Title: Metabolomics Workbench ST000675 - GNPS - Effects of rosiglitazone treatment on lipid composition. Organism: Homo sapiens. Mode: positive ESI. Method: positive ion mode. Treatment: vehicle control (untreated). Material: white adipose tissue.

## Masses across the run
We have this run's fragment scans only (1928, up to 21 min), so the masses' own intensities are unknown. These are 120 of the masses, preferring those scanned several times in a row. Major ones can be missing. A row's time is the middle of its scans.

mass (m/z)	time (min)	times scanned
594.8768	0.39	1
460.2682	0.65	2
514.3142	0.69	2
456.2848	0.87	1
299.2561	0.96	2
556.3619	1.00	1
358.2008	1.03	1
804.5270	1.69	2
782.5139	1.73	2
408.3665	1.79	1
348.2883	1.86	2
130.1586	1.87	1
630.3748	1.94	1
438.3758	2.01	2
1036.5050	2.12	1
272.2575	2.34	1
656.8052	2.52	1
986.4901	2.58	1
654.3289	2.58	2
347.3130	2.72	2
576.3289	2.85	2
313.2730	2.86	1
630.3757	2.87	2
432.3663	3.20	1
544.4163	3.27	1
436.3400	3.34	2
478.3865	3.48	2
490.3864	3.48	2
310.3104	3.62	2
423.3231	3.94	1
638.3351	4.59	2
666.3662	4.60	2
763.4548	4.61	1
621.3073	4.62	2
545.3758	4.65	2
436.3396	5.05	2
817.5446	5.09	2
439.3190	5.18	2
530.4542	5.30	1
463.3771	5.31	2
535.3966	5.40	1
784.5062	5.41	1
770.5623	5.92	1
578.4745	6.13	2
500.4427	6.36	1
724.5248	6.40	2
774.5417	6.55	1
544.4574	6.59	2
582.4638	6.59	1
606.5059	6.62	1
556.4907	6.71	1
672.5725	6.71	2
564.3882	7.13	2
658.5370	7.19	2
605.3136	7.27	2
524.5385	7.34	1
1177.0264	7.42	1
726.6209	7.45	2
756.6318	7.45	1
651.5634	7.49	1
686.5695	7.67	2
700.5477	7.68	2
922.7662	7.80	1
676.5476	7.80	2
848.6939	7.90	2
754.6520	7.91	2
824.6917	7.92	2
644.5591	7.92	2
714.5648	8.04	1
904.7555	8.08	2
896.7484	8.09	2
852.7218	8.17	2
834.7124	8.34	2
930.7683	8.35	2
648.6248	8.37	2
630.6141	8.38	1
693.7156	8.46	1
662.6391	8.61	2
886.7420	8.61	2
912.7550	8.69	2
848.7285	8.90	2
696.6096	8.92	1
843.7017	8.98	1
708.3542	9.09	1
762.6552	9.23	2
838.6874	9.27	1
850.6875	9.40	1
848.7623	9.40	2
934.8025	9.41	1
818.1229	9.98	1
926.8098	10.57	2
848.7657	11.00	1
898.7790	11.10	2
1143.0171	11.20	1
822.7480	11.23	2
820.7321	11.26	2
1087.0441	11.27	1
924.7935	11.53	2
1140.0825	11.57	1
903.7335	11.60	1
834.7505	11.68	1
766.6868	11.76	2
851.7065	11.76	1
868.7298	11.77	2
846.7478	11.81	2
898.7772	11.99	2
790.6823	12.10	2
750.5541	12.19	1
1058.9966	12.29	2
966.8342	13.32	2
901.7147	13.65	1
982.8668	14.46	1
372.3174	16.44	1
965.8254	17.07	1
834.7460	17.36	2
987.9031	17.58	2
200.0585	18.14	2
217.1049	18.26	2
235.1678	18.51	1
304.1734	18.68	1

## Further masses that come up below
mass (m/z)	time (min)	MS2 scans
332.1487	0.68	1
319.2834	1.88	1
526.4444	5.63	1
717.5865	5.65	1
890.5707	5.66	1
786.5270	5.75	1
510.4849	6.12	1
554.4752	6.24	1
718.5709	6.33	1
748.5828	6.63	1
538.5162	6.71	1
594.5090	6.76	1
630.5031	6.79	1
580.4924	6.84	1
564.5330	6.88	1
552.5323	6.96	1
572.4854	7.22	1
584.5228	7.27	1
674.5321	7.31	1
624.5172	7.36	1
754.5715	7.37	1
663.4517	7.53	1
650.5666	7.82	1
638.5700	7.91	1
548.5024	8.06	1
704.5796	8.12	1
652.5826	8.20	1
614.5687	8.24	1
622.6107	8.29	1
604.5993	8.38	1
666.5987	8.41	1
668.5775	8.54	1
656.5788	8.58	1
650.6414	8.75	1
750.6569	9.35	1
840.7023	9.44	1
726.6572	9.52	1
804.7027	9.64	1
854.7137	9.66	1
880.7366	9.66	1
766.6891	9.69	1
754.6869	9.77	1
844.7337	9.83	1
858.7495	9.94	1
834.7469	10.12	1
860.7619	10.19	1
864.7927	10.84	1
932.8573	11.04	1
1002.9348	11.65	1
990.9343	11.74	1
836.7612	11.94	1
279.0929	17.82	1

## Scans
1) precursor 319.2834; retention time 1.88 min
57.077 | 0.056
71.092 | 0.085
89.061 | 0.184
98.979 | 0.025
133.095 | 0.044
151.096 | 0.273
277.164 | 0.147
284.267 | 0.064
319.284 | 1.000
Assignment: [M+H]+ of C18H38O4; a weak lead is Triethylene Glycol Monododecyl Ether, CCCCCCCCCCCCOCCOCCOCCO or something close to it. (p = 0.51).
Assigned peaks: 151.096 C6H15O4+ | 319.284 C18H39O4+ precursor

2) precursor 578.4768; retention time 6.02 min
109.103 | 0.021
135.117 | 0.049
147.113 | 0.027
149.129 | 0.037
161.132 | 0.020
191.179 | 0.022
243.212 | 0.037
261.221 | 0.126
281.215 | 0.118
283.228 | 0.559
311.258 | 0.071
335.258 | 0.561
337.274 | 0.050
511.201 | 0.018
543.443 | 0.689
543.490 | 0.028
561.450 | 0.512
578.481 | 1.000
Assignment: [M+NH4]+ of DG 14:1_18:3, C35H60O5 (rule-based lipid annotation).
Assigned peaks: 135.117 C10H15+ | 243.212 C18H27+ | 261.221 C18H29O+ | 281.215 C20H27N+• | 283.228 C17H31O3+ | 311.258 C19H35O3+ | 335.258 C21H35O3+ | 337.274 C21H37O3+ | 543.443 C35H59O4+ loss of H2O + NH3 | 561.450 C35H61O5+ loss of NH3 | 578.481 C35H64NO5+ precursor

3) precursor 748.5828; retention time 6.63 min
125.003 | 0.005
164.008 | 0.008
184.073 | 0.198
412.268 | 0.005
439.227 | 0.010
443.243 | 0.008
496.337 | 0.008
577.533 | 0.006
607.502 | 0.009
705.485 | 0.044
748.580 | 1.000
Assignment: Lipid: PC 33:0 (C41H82NO8P, [M+H]+). Sum composition; the individual chains are not resolved.
Assigned peaks: 184.073 C5H15NO4P+ | 496.337 C24H51NO7P+ | 748.580 C41H83NO8P+ precursor

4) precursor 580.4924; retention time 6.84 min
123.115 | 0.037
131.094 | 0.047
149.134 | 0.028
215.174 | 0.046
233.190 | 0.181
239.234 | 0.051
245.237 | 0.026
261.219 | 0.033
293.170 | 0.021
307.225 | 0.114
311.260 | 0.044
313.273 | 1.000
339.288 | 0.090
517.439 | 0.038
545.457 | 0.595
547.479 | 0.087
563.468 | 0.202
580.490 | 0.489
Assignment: Fragments are those of a diacylglycerol. Mass fits DG 16:0_16:3, C35H62O5, as [M+NH4]+.
Assigned peaks: 233.190 C16H25O+ | 307.225 C19H31O3+ | 313.273 C19H37O3+ | 339.288 C21H39O3+ | 545.457 C35H61O4+ loss of H2O + NH3 | 563.468 C35H63O5+ loss of NH3 | 580.490 C35H66NO5+ precursor

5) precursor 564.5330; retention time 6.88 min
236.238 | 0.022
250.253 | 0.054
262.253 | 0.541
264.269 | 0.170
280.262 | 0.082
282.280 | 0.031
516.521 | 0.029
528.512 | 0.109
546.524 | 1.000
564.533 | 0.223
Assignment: Tentatively the lipid Cer 36:2;O2 (C36H69NO3, [M+H]+). (p = 0.58).
Assigned peaks: 250.253 C17H32N+ | 262.253 C18H32N+ | 264.269 C18H34N+ | 280.262 C18H34NO+ | 528.512 C36H66NO+ loss of 2 H2O | 546.524 C36H68NO2+ loss of H2O | 564.533 C36H70NO3+ precursor

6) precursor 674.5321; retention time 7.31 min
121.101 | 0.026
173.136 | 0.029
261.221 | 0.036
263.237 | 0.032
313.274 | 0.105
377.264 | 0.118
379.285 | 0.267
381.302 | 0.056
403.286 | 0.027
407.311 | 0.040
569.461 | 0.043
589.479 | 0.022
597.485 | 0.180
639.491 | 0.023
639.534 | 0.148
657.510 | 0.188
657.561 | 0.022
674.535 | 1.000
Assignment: [M+NH4]+ of TG 38:5, C41H68O6 (rule-based lipid annotation). Sum composition; the individual chains are not resolved.
Assigned peaks: 121.101 C9H13+ | 261.221 C18H29O+ | 263.237 C18H31O+ | 313.274 C19H37O3+ | 379.285 C23H39O4+ | 381.302 C23H41O4+ | 403.286 C25H39O4+ | 569.461 C40H59NO+• | 597.485 C39H65O4+ loss of C2H7NO2 | 657.510 C41H69O6+ loss of NH3 | 674.535 C41H72NO6+ precursor

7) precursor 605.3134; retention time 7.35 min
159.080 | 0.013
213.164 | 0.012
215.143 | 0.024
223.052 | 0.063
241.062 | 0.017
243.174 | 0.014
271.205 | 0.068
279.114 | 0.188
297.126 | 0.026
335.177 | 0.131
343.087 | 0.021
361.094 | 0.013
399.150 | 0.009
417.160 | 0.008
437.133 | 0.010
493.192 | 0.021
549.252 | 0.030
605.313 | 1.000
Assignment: [M+H]+ of Bis (2,4-di-tert-butylphenyl) pentaerythritol diphosphite (C33H50O6P2); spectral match. CC(C)(C)c1ccc(OP2OCC3(CO2)COP(Oc2ccc(C(C)(C)C)cc2C(C)(C)C)OC3)c(C(C)(C)C)c1.
Assigned peaks: 159.080 C11H11O+ | 213.164 C16H21+ | 215.143 C15H19O+ | 223.052 C11H12O3P+ | 243.174 C17H23O+ | 271.205 C19H27O+ | 335.177 C19H28O3P+ | 605.313 C33H51O6P2+ precursor

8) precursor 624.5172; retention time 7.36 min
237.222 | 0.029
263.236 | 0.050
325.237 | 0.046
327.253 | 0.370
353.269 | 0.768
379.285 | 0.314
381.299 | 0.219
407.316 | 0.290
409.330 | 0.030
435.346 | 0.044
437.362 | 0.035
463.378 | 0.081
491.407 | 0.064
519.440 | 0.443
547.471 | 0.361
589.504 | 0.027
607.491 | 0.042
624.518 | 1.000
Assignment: Lipid: TG 34:2 (C37H66O6, [M+NH4]+).
Assigned peaks: 263.236 C18H31O+ | 325.237 C19H33O4+ | 327.253 C19H35O4+ | 353.269 C21H37O4+ | 379.285 C23H39O4+ | 381.299 C23H41O4+ | 407.316 C25H43O4+ | 435.346 C27H47O4+ | 437.362 C27H49O4+ | 463.378 C29H51O4+ | 491.407 C31H55O4+ | 519.440 C33H59O4+ | 547.471 C35H63O4+ loss of C2H7NO2 | 607.491 C37H67O6+ loss of NH3

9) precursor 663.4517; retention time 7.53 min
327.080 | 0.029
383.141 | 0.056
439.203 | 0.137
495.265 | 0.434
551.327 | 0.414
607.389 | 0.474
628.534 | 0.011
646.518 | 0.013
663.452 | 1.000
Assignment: Putatively Tris(2,4-di-tert-butylphenyl)phosphate (C42H63O4P, [M+H]+): CC(C)(C)c1ccc(OP(=O)(Oc2ccc(C(C)(C)C)cc2C(C)(C)C)Oc2ccc(C(C)(C)C)cc2C(C)(C)C)c(C(C)(C)C)c1.
Assigned peaks: 383.141 C22H24O4P+ | 439.203 C26H32O4P+ | 495.265 C30H40O4P+ | 551.327 C34H48O4P+ | 607.389 C38H56O4P+ loss of C4H8 | 663.452 C42H64O4P+ precursor

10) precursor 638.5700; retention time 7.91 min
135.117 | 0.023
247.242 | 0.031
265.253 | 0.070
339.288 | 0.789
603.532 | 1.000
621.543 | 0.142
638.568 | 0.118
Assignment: The fragments point to diacylglycerol: DG 18:1_18:1, C39H72O5, [M+NH4]+.
Assigned peaks: 265.253 C18H33O+ | 339.288 C21H39O3+ | 603.532 C39H71O4+ loss of H2O + NH3 | 621.543 C39H73O5+ loss of NH3 | 638.568 C39H76NO5+ precursor

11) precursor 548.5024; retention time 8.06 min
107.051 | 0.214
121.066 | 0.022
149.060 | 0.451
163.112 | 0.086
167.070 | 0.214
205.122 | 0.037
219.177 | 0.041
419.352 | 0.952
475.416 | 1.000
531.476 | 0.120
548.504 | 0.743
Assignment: [M+NH4]+ of C35H62O3; probably Irganox 1076, CCCCCCCCCCCCCCCCCCOC(=O)CCc1cc(C(C)(C)C)c(O)c(C(C)(C)C)c1 or a near isomer. (p = 0.77). Class: Fatty Acyls.
Assigned peaks: 149.060 C9H9O2+ | 163.112 C11H15O+ | 167.070 C9H11O3+ | 419.352 C27H47O3+ | 475.416 C31H55O3+ loss of C4H11N | 531.476 C35H63O3+ loss of NH3 | 548.504 C35H66NO3+ precursor

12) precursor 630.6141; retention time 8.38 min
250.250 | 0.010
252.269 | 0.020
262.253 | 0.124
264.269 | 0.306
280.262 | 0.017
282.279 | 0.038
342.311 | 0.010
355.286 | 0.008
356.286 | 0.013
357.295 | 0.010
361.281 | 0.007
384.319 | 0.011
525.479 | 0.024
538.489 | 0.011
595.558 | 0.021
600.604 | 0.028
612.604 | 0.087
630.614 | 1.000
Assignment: Cer 42:2;O2, C42H81NO3, [M+H-H2O]+; ceramide by its class-specific fragments. Sum composition; the individual chains are not resolved.
Assigned peaks: 252.269 C17H34N+ | 262.253 C18H32N+ | 264.269 C18H34N+ | 282.279 C18H36NO+ | 630.614 C42H80NO2+ precursor

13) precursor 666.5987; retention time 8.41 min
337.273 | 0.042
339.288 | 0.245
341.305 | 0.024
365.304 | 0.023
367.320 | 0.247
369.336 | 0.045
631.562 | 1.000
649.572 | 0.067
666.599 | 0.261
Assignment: The fragments point to diacylglycerol: DG 18:1_20:1, C41H76O5, [M+NH4]+.
Assigned peaks: 337.273 C21H37O3+ | 339.288 C21H39O3+ | 367.320 C23H43O3+ | 369.336 C23H45O3+ | 631.562 C41H75O4+ loss of H2O + NH3 | 666.599 C41H80NO5+ precursor

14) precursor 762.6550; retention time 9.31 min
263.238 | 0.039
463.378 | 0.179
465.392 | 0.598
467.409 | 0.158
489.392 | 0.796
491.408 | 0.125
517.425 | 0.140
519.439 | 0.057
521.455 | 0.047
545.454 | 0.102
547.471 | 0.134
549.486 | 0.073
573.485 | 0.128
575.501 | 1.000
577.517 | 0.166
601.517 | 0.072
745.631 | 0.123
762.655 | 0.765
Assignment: Lipid: TG 44:3 (C47H84O6, [M+NH4]+).
Assigned peaks: 463.378 C29H51O4+ | 465.392 C29H53O4+ | 467.409 C29H55O4+ | 489.392 C31H53O4+ | 491.408 C31H55O4+ | 517.425 C33H57O4+ | 519.439 C33H59O4+ | 521.455 C33H61O4+ | 545.454 C35H61O4+ | 547.471 C35H63O4+ | 549.486 C35H65O4+ | 573.485 C37H65O4+ | 575.501 C37H67O4+ | 577.517 C37H69O4+ | 601.517 C39H69O4+ | 745.631 C47H85O6+ loss of NH3 | 762.655 C47H88NO6+ precursor

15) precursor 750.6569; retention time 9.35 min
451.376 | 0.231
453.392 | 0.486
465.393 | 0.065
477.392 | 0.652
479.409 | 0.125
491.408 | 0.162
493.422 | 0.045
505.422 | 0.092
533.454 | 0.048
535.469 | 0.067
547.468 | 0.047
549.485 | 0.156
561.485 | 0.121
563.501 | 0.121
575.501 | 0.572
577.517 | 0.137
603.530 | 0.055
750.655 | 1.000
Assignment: Level 3: TG 43:2 | C46H84O6 | [M+NH4]+.
Assigned peaks: 451.376 C28H51O4+ | 453.392 C28H53O4+ | 465.393 C29H53O4+ | 477.392 C30H53O4+ | 479.409 C30H55O4+ | 491.408 C31H55O4+ | 533.454 C34H61O4+ | 535.469 C34H63O4+ | 549.485 C35H65O4+ | 561.485 C36H65O4+ | 563.501 C36H67O4+ | 575.501 C37H67O4+ | 577.517 C37H69O4+ | 750.655 C46H88NO6+ precursor

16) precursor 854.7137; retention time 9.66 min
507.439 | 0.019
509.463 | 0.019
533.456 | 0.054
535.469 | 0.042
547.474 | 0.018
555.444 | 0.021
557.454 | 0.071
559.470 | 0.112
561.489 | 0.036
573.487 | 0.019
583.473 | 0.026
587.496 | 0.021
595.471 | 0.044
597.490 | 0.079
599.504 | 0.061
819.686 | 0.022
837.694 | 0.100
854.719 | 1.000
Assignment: [M+NH4]+ of TG 51:6, C54H92O6 (rule-based lipid annotation).
Assigned peaks: 507.439 C32H59O4+ | 509.463 C35H59NO+• | 533.456 C34H61O4+ | 547.474 C35H63O4+ | 555.444 C36H59O4+ | 557.454 C36H61O4+ | 559.470 C36H63O4+ | 561.489 C36H65O4+ | 573.487 C37H65O4+ | 583.473 C38H63O4+ | 595.471 C39H63O4+ | 597.490 C39H65O4+ | 599.504 C39H67O4+ | 819.686 C54H91O5+ loss of H2O + NH3 | 837.694 C54H93O6+ loss of NH3 | 854.719 C54H96NO6+ precursor

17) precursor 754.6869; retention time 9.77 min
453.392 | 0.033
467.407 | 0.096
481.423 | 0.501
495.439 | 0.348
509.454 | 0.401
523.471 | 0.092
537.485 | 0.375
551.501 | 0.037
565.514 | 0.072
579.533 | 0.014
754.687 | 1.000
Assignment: [M+NH4]+ of TG 43:0, C46H88O6 (rule-based lipid annotation).
Assigned peaks: 453.392 C28H53O4+ | 467.407 C29H55O4+ | 481.423 C30H57O4+ | 495.439 C31H59O4+ | 509.454 C32H61O4+ | 523.471 C33H63O4+ | 537.485 C34H65O4+ | 551.501 C35H67O4+ | 754.687 C46H92NO6+ precursor

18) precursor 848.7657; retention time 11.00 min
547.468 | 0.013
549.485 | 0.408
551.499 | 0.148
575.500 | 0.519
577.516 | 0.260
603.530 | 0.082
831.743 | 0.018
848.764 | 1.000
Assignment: triacylglycerol; TG 50:2; C53H98O6; [M+NH4]+.
Assigned peaks: 549.485 C35H65O4+ | 575.500 C37H67O4+ | 577.516 C37H69O4+ | 848.764 C53H102NO6+ precursor

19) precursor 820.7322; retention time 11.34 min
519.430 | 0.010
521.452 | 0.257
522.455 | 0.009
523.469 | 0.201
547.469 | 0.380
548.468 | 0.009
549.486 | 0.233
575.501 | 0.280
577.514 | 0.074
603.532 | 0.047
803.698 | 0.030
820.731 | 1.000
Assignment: [M+NH4]+ of TG 48:2, C51H94O6 (rule-based lipid annotation).
Assigned peaks: 547.469 C35H63O4+ | 549.486 C35H65O4+ | 575.501 C37H67O4+ | 603.532 C39H71O4+ | 820.731 C51H98NO6+ precursor

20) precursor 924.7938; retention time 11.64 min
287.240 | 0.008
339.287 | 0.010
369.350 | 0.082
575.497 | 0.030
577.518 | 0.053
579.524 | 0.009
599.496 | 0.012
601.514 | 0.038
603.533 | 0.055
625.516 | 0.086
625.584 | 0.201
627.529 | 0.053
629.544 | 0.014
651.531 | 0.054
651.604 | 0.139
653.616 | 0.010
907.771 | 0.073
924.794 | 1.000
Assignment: triacylglycerol; TG 56:6; C59H102O6; [M+NH4]+.
Assigned peaks: 369.350 C27H45+ | 577.518 C37H69O4+ | 603.533 C39H71O4+ | 625.516 C41H69O4+ | 651.531 C43H71O4+ | 651.604 C45H79O2+ | 907.771 C59H103O6+ loss of NH3 | 924.794 C59H106NO6+ precursor

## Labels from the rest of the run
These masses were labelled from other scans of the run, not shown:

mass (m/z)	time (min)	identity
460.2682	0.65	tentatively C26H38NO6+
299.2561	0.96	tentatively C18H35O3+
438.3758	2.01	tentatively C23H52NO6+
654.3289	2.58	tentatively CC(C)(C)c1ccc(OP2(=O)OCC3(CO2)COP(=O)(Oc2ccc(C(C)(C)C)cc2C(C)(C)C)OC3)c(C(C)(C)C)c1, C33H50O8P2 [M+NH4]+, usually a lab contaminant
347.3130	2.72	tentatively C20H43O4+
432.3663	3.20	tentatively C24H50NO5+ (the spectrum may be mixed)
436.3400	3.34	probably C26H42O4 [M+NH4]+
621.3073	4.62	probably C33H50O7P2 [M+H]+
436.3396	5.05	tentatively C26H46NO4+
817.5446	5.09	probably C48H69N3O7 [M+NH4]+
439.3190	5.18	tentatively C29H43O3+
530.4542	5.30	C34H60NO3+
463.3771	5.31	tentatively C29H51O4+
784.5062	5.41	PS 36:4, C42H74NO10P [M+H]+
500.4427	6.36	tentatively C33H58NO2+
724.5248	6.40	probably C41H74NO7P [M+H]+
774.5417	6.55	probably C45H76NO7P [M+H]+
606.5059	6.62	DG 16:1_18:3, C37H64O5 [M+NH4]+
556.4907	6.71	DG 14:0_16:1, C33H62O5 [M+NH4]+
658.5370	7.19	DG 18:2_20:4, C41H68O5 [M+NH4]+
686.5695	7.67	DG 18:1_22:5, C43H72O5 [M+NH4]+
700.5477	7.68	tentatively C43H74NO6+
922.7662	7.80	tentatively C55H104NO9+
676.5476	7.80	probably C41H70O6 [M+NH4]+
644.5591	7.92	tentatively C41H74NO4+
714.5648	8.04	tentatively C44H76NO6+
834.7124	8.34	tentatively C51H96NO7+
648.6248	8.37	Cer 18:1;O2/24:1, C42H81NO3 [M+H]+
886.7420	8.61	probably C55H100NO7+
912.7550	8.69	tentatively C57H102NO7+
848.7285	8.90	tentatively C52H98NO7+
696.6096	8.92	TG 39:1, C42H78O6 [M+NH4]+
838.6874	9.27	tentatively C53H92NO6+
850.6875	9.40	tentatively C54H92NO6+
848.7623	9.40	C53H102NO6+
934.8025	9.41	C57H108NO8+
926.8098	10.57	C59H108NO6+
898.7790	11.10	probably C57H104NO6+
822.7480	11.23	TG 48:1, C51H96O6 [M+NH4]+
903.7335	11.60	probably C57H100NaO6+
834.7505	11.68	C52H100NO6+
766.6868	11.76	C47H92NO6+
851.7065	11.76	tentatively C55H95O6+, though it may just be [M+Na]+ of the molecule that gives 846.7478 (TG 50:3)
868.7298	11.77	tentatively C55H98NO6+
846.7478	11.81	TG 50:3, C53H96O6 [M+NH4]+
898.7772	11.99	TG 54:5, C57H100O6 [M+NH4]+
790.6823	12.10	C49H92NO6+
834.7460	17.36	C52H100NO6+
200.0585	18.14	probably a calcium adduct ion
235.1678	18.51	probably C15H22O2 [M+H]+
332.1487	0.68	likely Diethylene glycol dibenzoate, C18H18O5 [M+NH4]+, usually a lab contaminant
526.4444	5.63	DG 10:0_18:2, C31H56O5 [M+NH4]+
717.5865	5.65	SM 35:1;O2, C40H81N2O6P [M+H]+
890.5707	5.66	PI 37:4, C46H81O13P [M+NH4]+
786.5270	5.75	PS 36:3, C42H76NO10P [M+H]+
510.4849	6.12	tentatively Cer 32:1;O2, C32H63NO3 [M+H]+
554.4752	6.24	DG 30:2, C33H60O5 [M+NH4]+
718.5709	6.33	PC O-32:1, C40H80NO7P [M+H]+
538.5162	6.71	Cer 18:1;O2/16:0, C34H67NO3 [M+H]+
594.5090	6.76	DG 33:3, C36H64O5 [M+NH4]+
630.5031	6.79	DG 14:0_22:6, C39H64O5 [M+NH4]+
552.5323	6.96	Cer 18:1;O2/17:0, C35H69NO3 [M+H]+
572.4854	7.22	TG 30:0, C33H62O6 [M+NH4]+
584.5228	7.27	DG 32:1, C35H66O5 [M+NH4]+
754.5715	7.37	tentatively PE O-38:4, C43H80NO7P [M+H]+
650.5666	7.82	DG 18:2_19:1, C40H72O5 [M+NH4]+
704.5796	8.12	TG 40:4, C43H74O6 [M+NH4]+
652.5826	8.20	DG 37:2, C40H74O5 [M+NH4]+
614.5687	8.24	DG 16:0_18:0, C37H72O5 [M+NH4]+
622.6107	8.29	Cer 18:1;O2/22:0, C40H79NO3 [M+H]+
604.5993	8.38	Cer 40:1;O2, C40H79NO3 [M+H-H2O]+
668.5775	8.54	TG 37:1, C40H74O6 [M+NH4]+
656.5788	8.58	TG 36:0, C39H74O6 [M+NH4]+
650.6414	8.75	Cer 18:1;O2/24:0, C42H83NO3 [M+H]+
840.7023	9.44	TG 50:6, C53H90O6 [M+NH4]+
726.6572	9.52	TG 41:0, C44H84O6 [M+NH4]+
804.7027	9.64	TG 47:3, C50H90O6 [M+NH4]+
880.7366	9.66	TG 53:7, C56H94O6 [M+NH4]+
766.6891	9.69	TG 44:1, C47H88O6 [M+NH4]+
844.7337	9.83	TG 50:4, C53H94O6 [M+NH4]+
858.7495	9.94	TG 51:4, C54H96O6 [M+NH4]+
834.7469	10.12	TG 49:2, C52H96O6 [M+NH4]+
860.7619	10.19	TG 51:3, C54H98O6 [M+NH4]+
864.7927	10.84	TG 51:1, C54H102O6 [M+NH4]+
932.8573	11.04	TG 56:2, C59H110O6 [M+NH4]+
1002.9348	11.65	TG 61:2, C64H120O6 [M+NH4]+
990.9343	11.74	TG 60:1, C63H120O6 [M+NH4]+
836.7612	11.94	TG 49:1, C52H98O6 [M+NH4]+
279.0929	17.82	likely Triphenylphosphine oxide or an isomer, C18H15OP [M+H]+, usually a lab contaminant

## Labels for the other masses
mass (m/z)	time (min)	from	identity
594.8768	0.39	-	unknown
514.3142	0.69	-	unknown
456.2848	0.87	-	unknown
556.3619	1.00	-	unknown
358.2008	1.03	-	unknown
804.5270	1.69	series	likely a PEG-type polymer or detergent, one of a series 44.026 Da apart in neutral mass
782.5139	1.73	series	likely a PEG-type polymer or detergent, one of a series 44.026 Da apart in neutral mass
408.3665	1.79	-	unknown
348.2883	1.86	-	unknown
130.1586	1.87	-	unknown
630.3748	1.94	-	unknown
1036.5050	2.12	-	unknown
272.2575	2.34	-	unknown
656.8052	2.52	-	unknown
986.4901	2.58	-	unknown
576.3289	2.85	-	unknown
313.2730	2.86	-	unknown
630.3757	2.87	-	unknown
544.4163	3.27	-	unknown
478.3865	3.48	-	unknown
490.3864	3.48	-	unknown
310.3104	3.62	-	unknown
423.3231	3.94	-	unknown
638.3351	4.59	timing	probably [M+NH4]+ of the molecule that gives 621.3073 (C33H50O7P2)
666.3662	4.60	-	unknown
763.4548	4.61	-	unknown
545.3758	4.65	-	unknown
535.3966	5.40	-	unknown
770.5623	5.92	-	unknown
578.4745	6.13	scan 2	DG 14:1_18:3, C35H60O5 [M+NH4]+
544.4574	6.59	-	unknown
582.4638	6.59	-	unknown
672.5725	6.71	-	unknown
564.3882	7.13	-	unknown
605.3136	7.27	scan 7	putatively Bis (2,4-di-tert-butylphenyl) pentaerythritol diphosphite, C33H50O6P2 [M+H]+, usually a lab contaminant
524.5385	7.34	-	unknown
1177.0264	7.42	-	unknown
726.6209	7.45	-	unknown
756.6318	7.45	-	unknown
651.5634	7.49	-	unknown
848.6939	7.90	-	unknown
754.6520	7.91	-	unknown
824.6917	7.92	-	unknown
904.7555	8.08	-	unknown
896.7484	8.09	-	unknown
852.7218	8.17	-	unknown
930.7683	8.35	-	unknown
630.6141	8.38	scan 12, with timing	probably [M+H-H2O]+ of the molecule that gives 648.6248 (Cer 18:1;O2/24:1)
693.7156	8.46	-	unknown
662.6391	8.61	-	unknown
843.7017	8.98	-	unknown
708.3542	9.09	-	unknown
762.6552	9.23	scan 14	TG 44:3, C47H84O6 [M+NH4]+
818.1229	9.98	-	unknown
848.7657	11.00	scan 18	TG 50:2, C53H98O6 [M+NH4]+
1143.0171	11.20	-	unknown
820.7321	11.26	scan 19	TG 48:2, C51H94O6 [M+NH4]+
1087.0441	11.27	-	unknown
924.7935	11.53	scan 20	TG 56:6, C59H102O6 [M+NH4]+
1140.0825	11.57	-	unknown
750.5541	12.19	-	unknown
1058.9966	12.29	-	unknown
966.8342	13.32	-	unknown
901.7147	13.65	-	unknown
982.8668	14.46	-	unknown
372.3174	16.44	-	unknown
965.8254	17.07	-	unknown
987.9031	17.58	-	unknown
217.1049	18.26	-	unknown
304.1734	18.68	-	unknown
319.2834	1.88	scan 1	tentatively Triethylene Glycol Monododecyl Ether or an isomer, C18H38O4 [M+H]+, usually a lab contaminant
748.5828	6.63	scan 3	PC 33:0, C41H82NO8P [M+H]+
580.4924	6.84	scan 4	DG 16:0_16:3, C35H62O5 [M+NH4]+
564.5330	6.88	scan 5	tentatively Cer 36:2;O2, C36H69NO3 [M+H]+
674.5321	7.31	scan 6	TG 38:5, C41H68O6 [M+NH4]+
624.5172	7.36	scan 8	TG 34:2, C37H66O6 [M+NH4]+
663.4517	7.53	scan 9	putatively Tris(2,4-di-tert-butylphenyl)phosphate, C42H63O4P [M+H]+, usually a lab contaminant
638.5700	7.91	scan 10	DG 18:1_18:1, C39H72O5 [M+NH4]+
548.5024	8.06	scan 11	likely Irganox 1076 or an isomer, C35H62O3 [M+NH4]+, usually a lab contaminant
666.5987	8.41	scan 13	DG 18:1_20:1, C41H76O5 [M+NH4]+
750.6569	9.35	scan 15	TG 43:2, C46H84O6 [M+NH4]+
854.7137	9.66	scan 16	TG 51:6, C54H92O6 [M+NH4]+
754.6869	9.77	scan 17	TG 43:0, C46H88O6 [M+NH4]+

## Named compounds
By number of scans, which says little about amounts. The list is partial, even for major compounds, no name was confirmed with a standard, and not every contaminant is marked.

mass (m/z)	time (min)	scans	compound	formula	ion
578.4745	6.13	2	DG 14:1_18:3	C35H60O5	[M+NH4]+
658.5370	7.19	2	DG 18:2_20:4	C41H68O5	[M+NH4]+
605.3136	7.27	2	putatively Bis (2,4-di-tert-butylphenyl) pentaerythritol diphosphite, usually a lab contaminant	C33H50O6P2	[M+H]+
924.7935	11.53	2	TG 56:6	C59H102O6	[M+NH4]+
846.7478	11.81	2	TG 50:3	C53H96O6	[M+NH4]+
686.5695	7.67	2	DG 18:1_22:5	C43H72O5	[M+NH4]+
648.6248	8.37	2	Cer 18:1;O2/24:1	C42H81NO3	[M+H]+
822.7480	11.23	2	TG 48:1	C51H96O6	[M+NH4]+
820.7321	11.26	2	TG 48:2	C51H94O6	[M+NH4]+
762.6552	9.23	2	TG 44:3	C47H84O6	[M+NH4]+
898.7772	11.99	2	TG 54:5	C57H100O6	[M+NH4]+
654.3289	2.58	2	tentatively CC(C)(C)c1ccc(OP2(=O)OCC3(CO2)COP(=O)(Oc2ccc(C(C)(C)C)cc2C(C)(C)C)OC3)c(C(C)(C)C)c1, usually a lab contaminant	C33H50O8P2	[M+NH4]+
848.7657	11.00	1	TG 50:2	C53H98O6	[M+NH4]+
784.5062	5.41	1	PS 36:4	C42H74NO10P	[M+H]+
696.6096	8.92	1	TG 39:1	C42H78O6	[M+NH4]+
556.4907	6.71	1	DG 14:0_16:1	C33H62O5	[M+NH4]+
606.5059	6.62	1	DG 16:1_18:3	C37H64O5	[M+NH4]+
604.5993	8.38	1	Cer 40:1;O2	C40H79NO3	[M+H-H2O]+
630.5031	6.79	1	DG 14:0_22:6	C39H64O5	[M+NH4]+
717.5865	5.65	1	SM 35:1;O2	C40H81N2O6P	[M+H]+
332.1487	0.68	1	likely Diethylene glycol dibenzoate, usually a lab contaminant	C18H18O5	[M+NH4]+
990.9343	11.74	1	TG 60:1	C63H120O6	[M+NH4]+
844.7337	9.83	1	TG 50:4	C53H94O6	[M+NH4]+
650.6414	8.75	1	Cer 18:1;O2/24:0	C42H83NO3	[M+H]+
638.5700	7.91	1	DG 18:1_18:1	C39H72O5	[M+NH4]+
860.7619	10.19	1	TG 51:3	C54H98O6	[M+NH4]+
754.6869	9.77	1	TG 43:0	C46H88O6	[M+NH4]+
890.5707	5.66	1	PI 37:4	C46H81O13P	[M+NH4]+
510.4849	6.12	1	tentatively Cer 32:1;O2	C32H63NO3	[M+H]+
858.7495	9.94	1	TG 51:4	C54H96O6	[M+NH4]+
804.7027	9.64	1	TG 47:3	C50H90O6	[M+NH4]+
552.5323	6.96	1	Cer 18:1;O2/17:0	C35H69NO3	[M+H]+
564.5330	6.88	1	tentatively Cer 36:2;O2	C36H69NO3	[M+H]+
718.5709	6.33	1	PC O-32:1	C40H80NO7P	[M+H]+
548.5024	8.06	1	likely Irganox 1076 or an isomer, usually a lab contaminant	C35H62O3	[M+NH4]+
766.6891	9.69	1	TG 44:1	C47H88O6	[M+NH4]+
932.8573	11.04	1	TG 56:2	C59H110O6	[M+NH4]+
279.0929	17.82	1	likely Triphenylphosphine oxide or an isomer, usually a lab contaminant	C18H15OP	[M+H]+
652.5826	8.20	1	DG 37:2	C40H74O5	[M+NH4]+
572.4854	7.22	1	TG 30:0	C33H62O6	[M+NH4]+
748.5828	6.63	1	PC 33:0	C41H82NO8P	[M+H]+
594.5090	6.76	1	DG 33:3	C36H64O5	[M+NH4]+
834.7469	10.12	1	TG 49:2	C52H96O6	[M+NH4]+
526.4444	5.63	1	DG 10:0_18:2	C31H56O5	[M+NH4]+
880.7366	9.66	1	TG 53:7	C56H94O6	[M+NH4]+
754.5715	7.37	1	tentatively PE O-38:4	C43H80NO7P	[M+H]+
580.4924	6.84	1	DG 16:0_16:3	C35H62O5	[M+NH4]+
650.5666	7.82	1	DG 18:2_19:1	C40H72O5	[M+NH4]+
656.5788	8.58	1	TG 36:0	C39H74O6	[M+NH4]+
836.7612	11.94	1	TG 49:1	C52H98O6	[M+NH4]+
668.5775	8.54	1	TG 37:1	C40H74O6	[M+NH4]+
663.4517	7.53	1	putatively Tris(2,4-di-tert-butylphenyl)phosphate, usually a lab contaminant	C42H63O4P	[M+H]+
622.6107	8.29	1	Cer 18:1;O2/22:0	C40H79NO3	[M+H]+
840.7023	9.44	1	TG 50:6	C53H90O6	[M+NH4]+
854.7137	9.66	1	TG 51:6	C54H92O6	[M+NH4]+
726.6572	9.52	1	TG 41:0	C44H84O6	[M+NH4]+
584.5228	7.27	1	DG 32:1	C35H66O5	[M+NH4]+
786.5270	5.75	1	PS 36:3	C42H76NO10P	[M+H]+
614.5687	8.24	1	DG 16:0_18:0	C37H72O5	[M+NH4]+
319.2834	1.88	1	tentatively Triethylene Glycol Monododecyl Ether or an isomer, usually a lab contaminant	C18H38O4	[M+H]+
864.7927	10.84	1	TG 51:1	C54H102O6	[M+NH4]+
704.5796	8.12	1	TG 40:4	C43H74O6	[M+NH4]+
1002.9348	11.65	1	TG 61:2	C64H120O6	[M+NH4]+
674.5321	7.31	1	TG 38:5	C41H68O6	[M+NH4]+
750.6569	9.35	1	TG 43:2	C46H84O6	[M+NH4]+
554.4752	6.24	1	DG 30:2	C33H60O5	[M+NH4]+
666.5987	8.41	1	DG 18:1_20:1	C41H76O5	[M+NH4]+
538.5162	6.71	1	Cer 18:1;O2/16:0	C34H67NO3	[M+H]+
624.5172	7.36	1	TG 34:2	C37H66O6	[M+NH4]+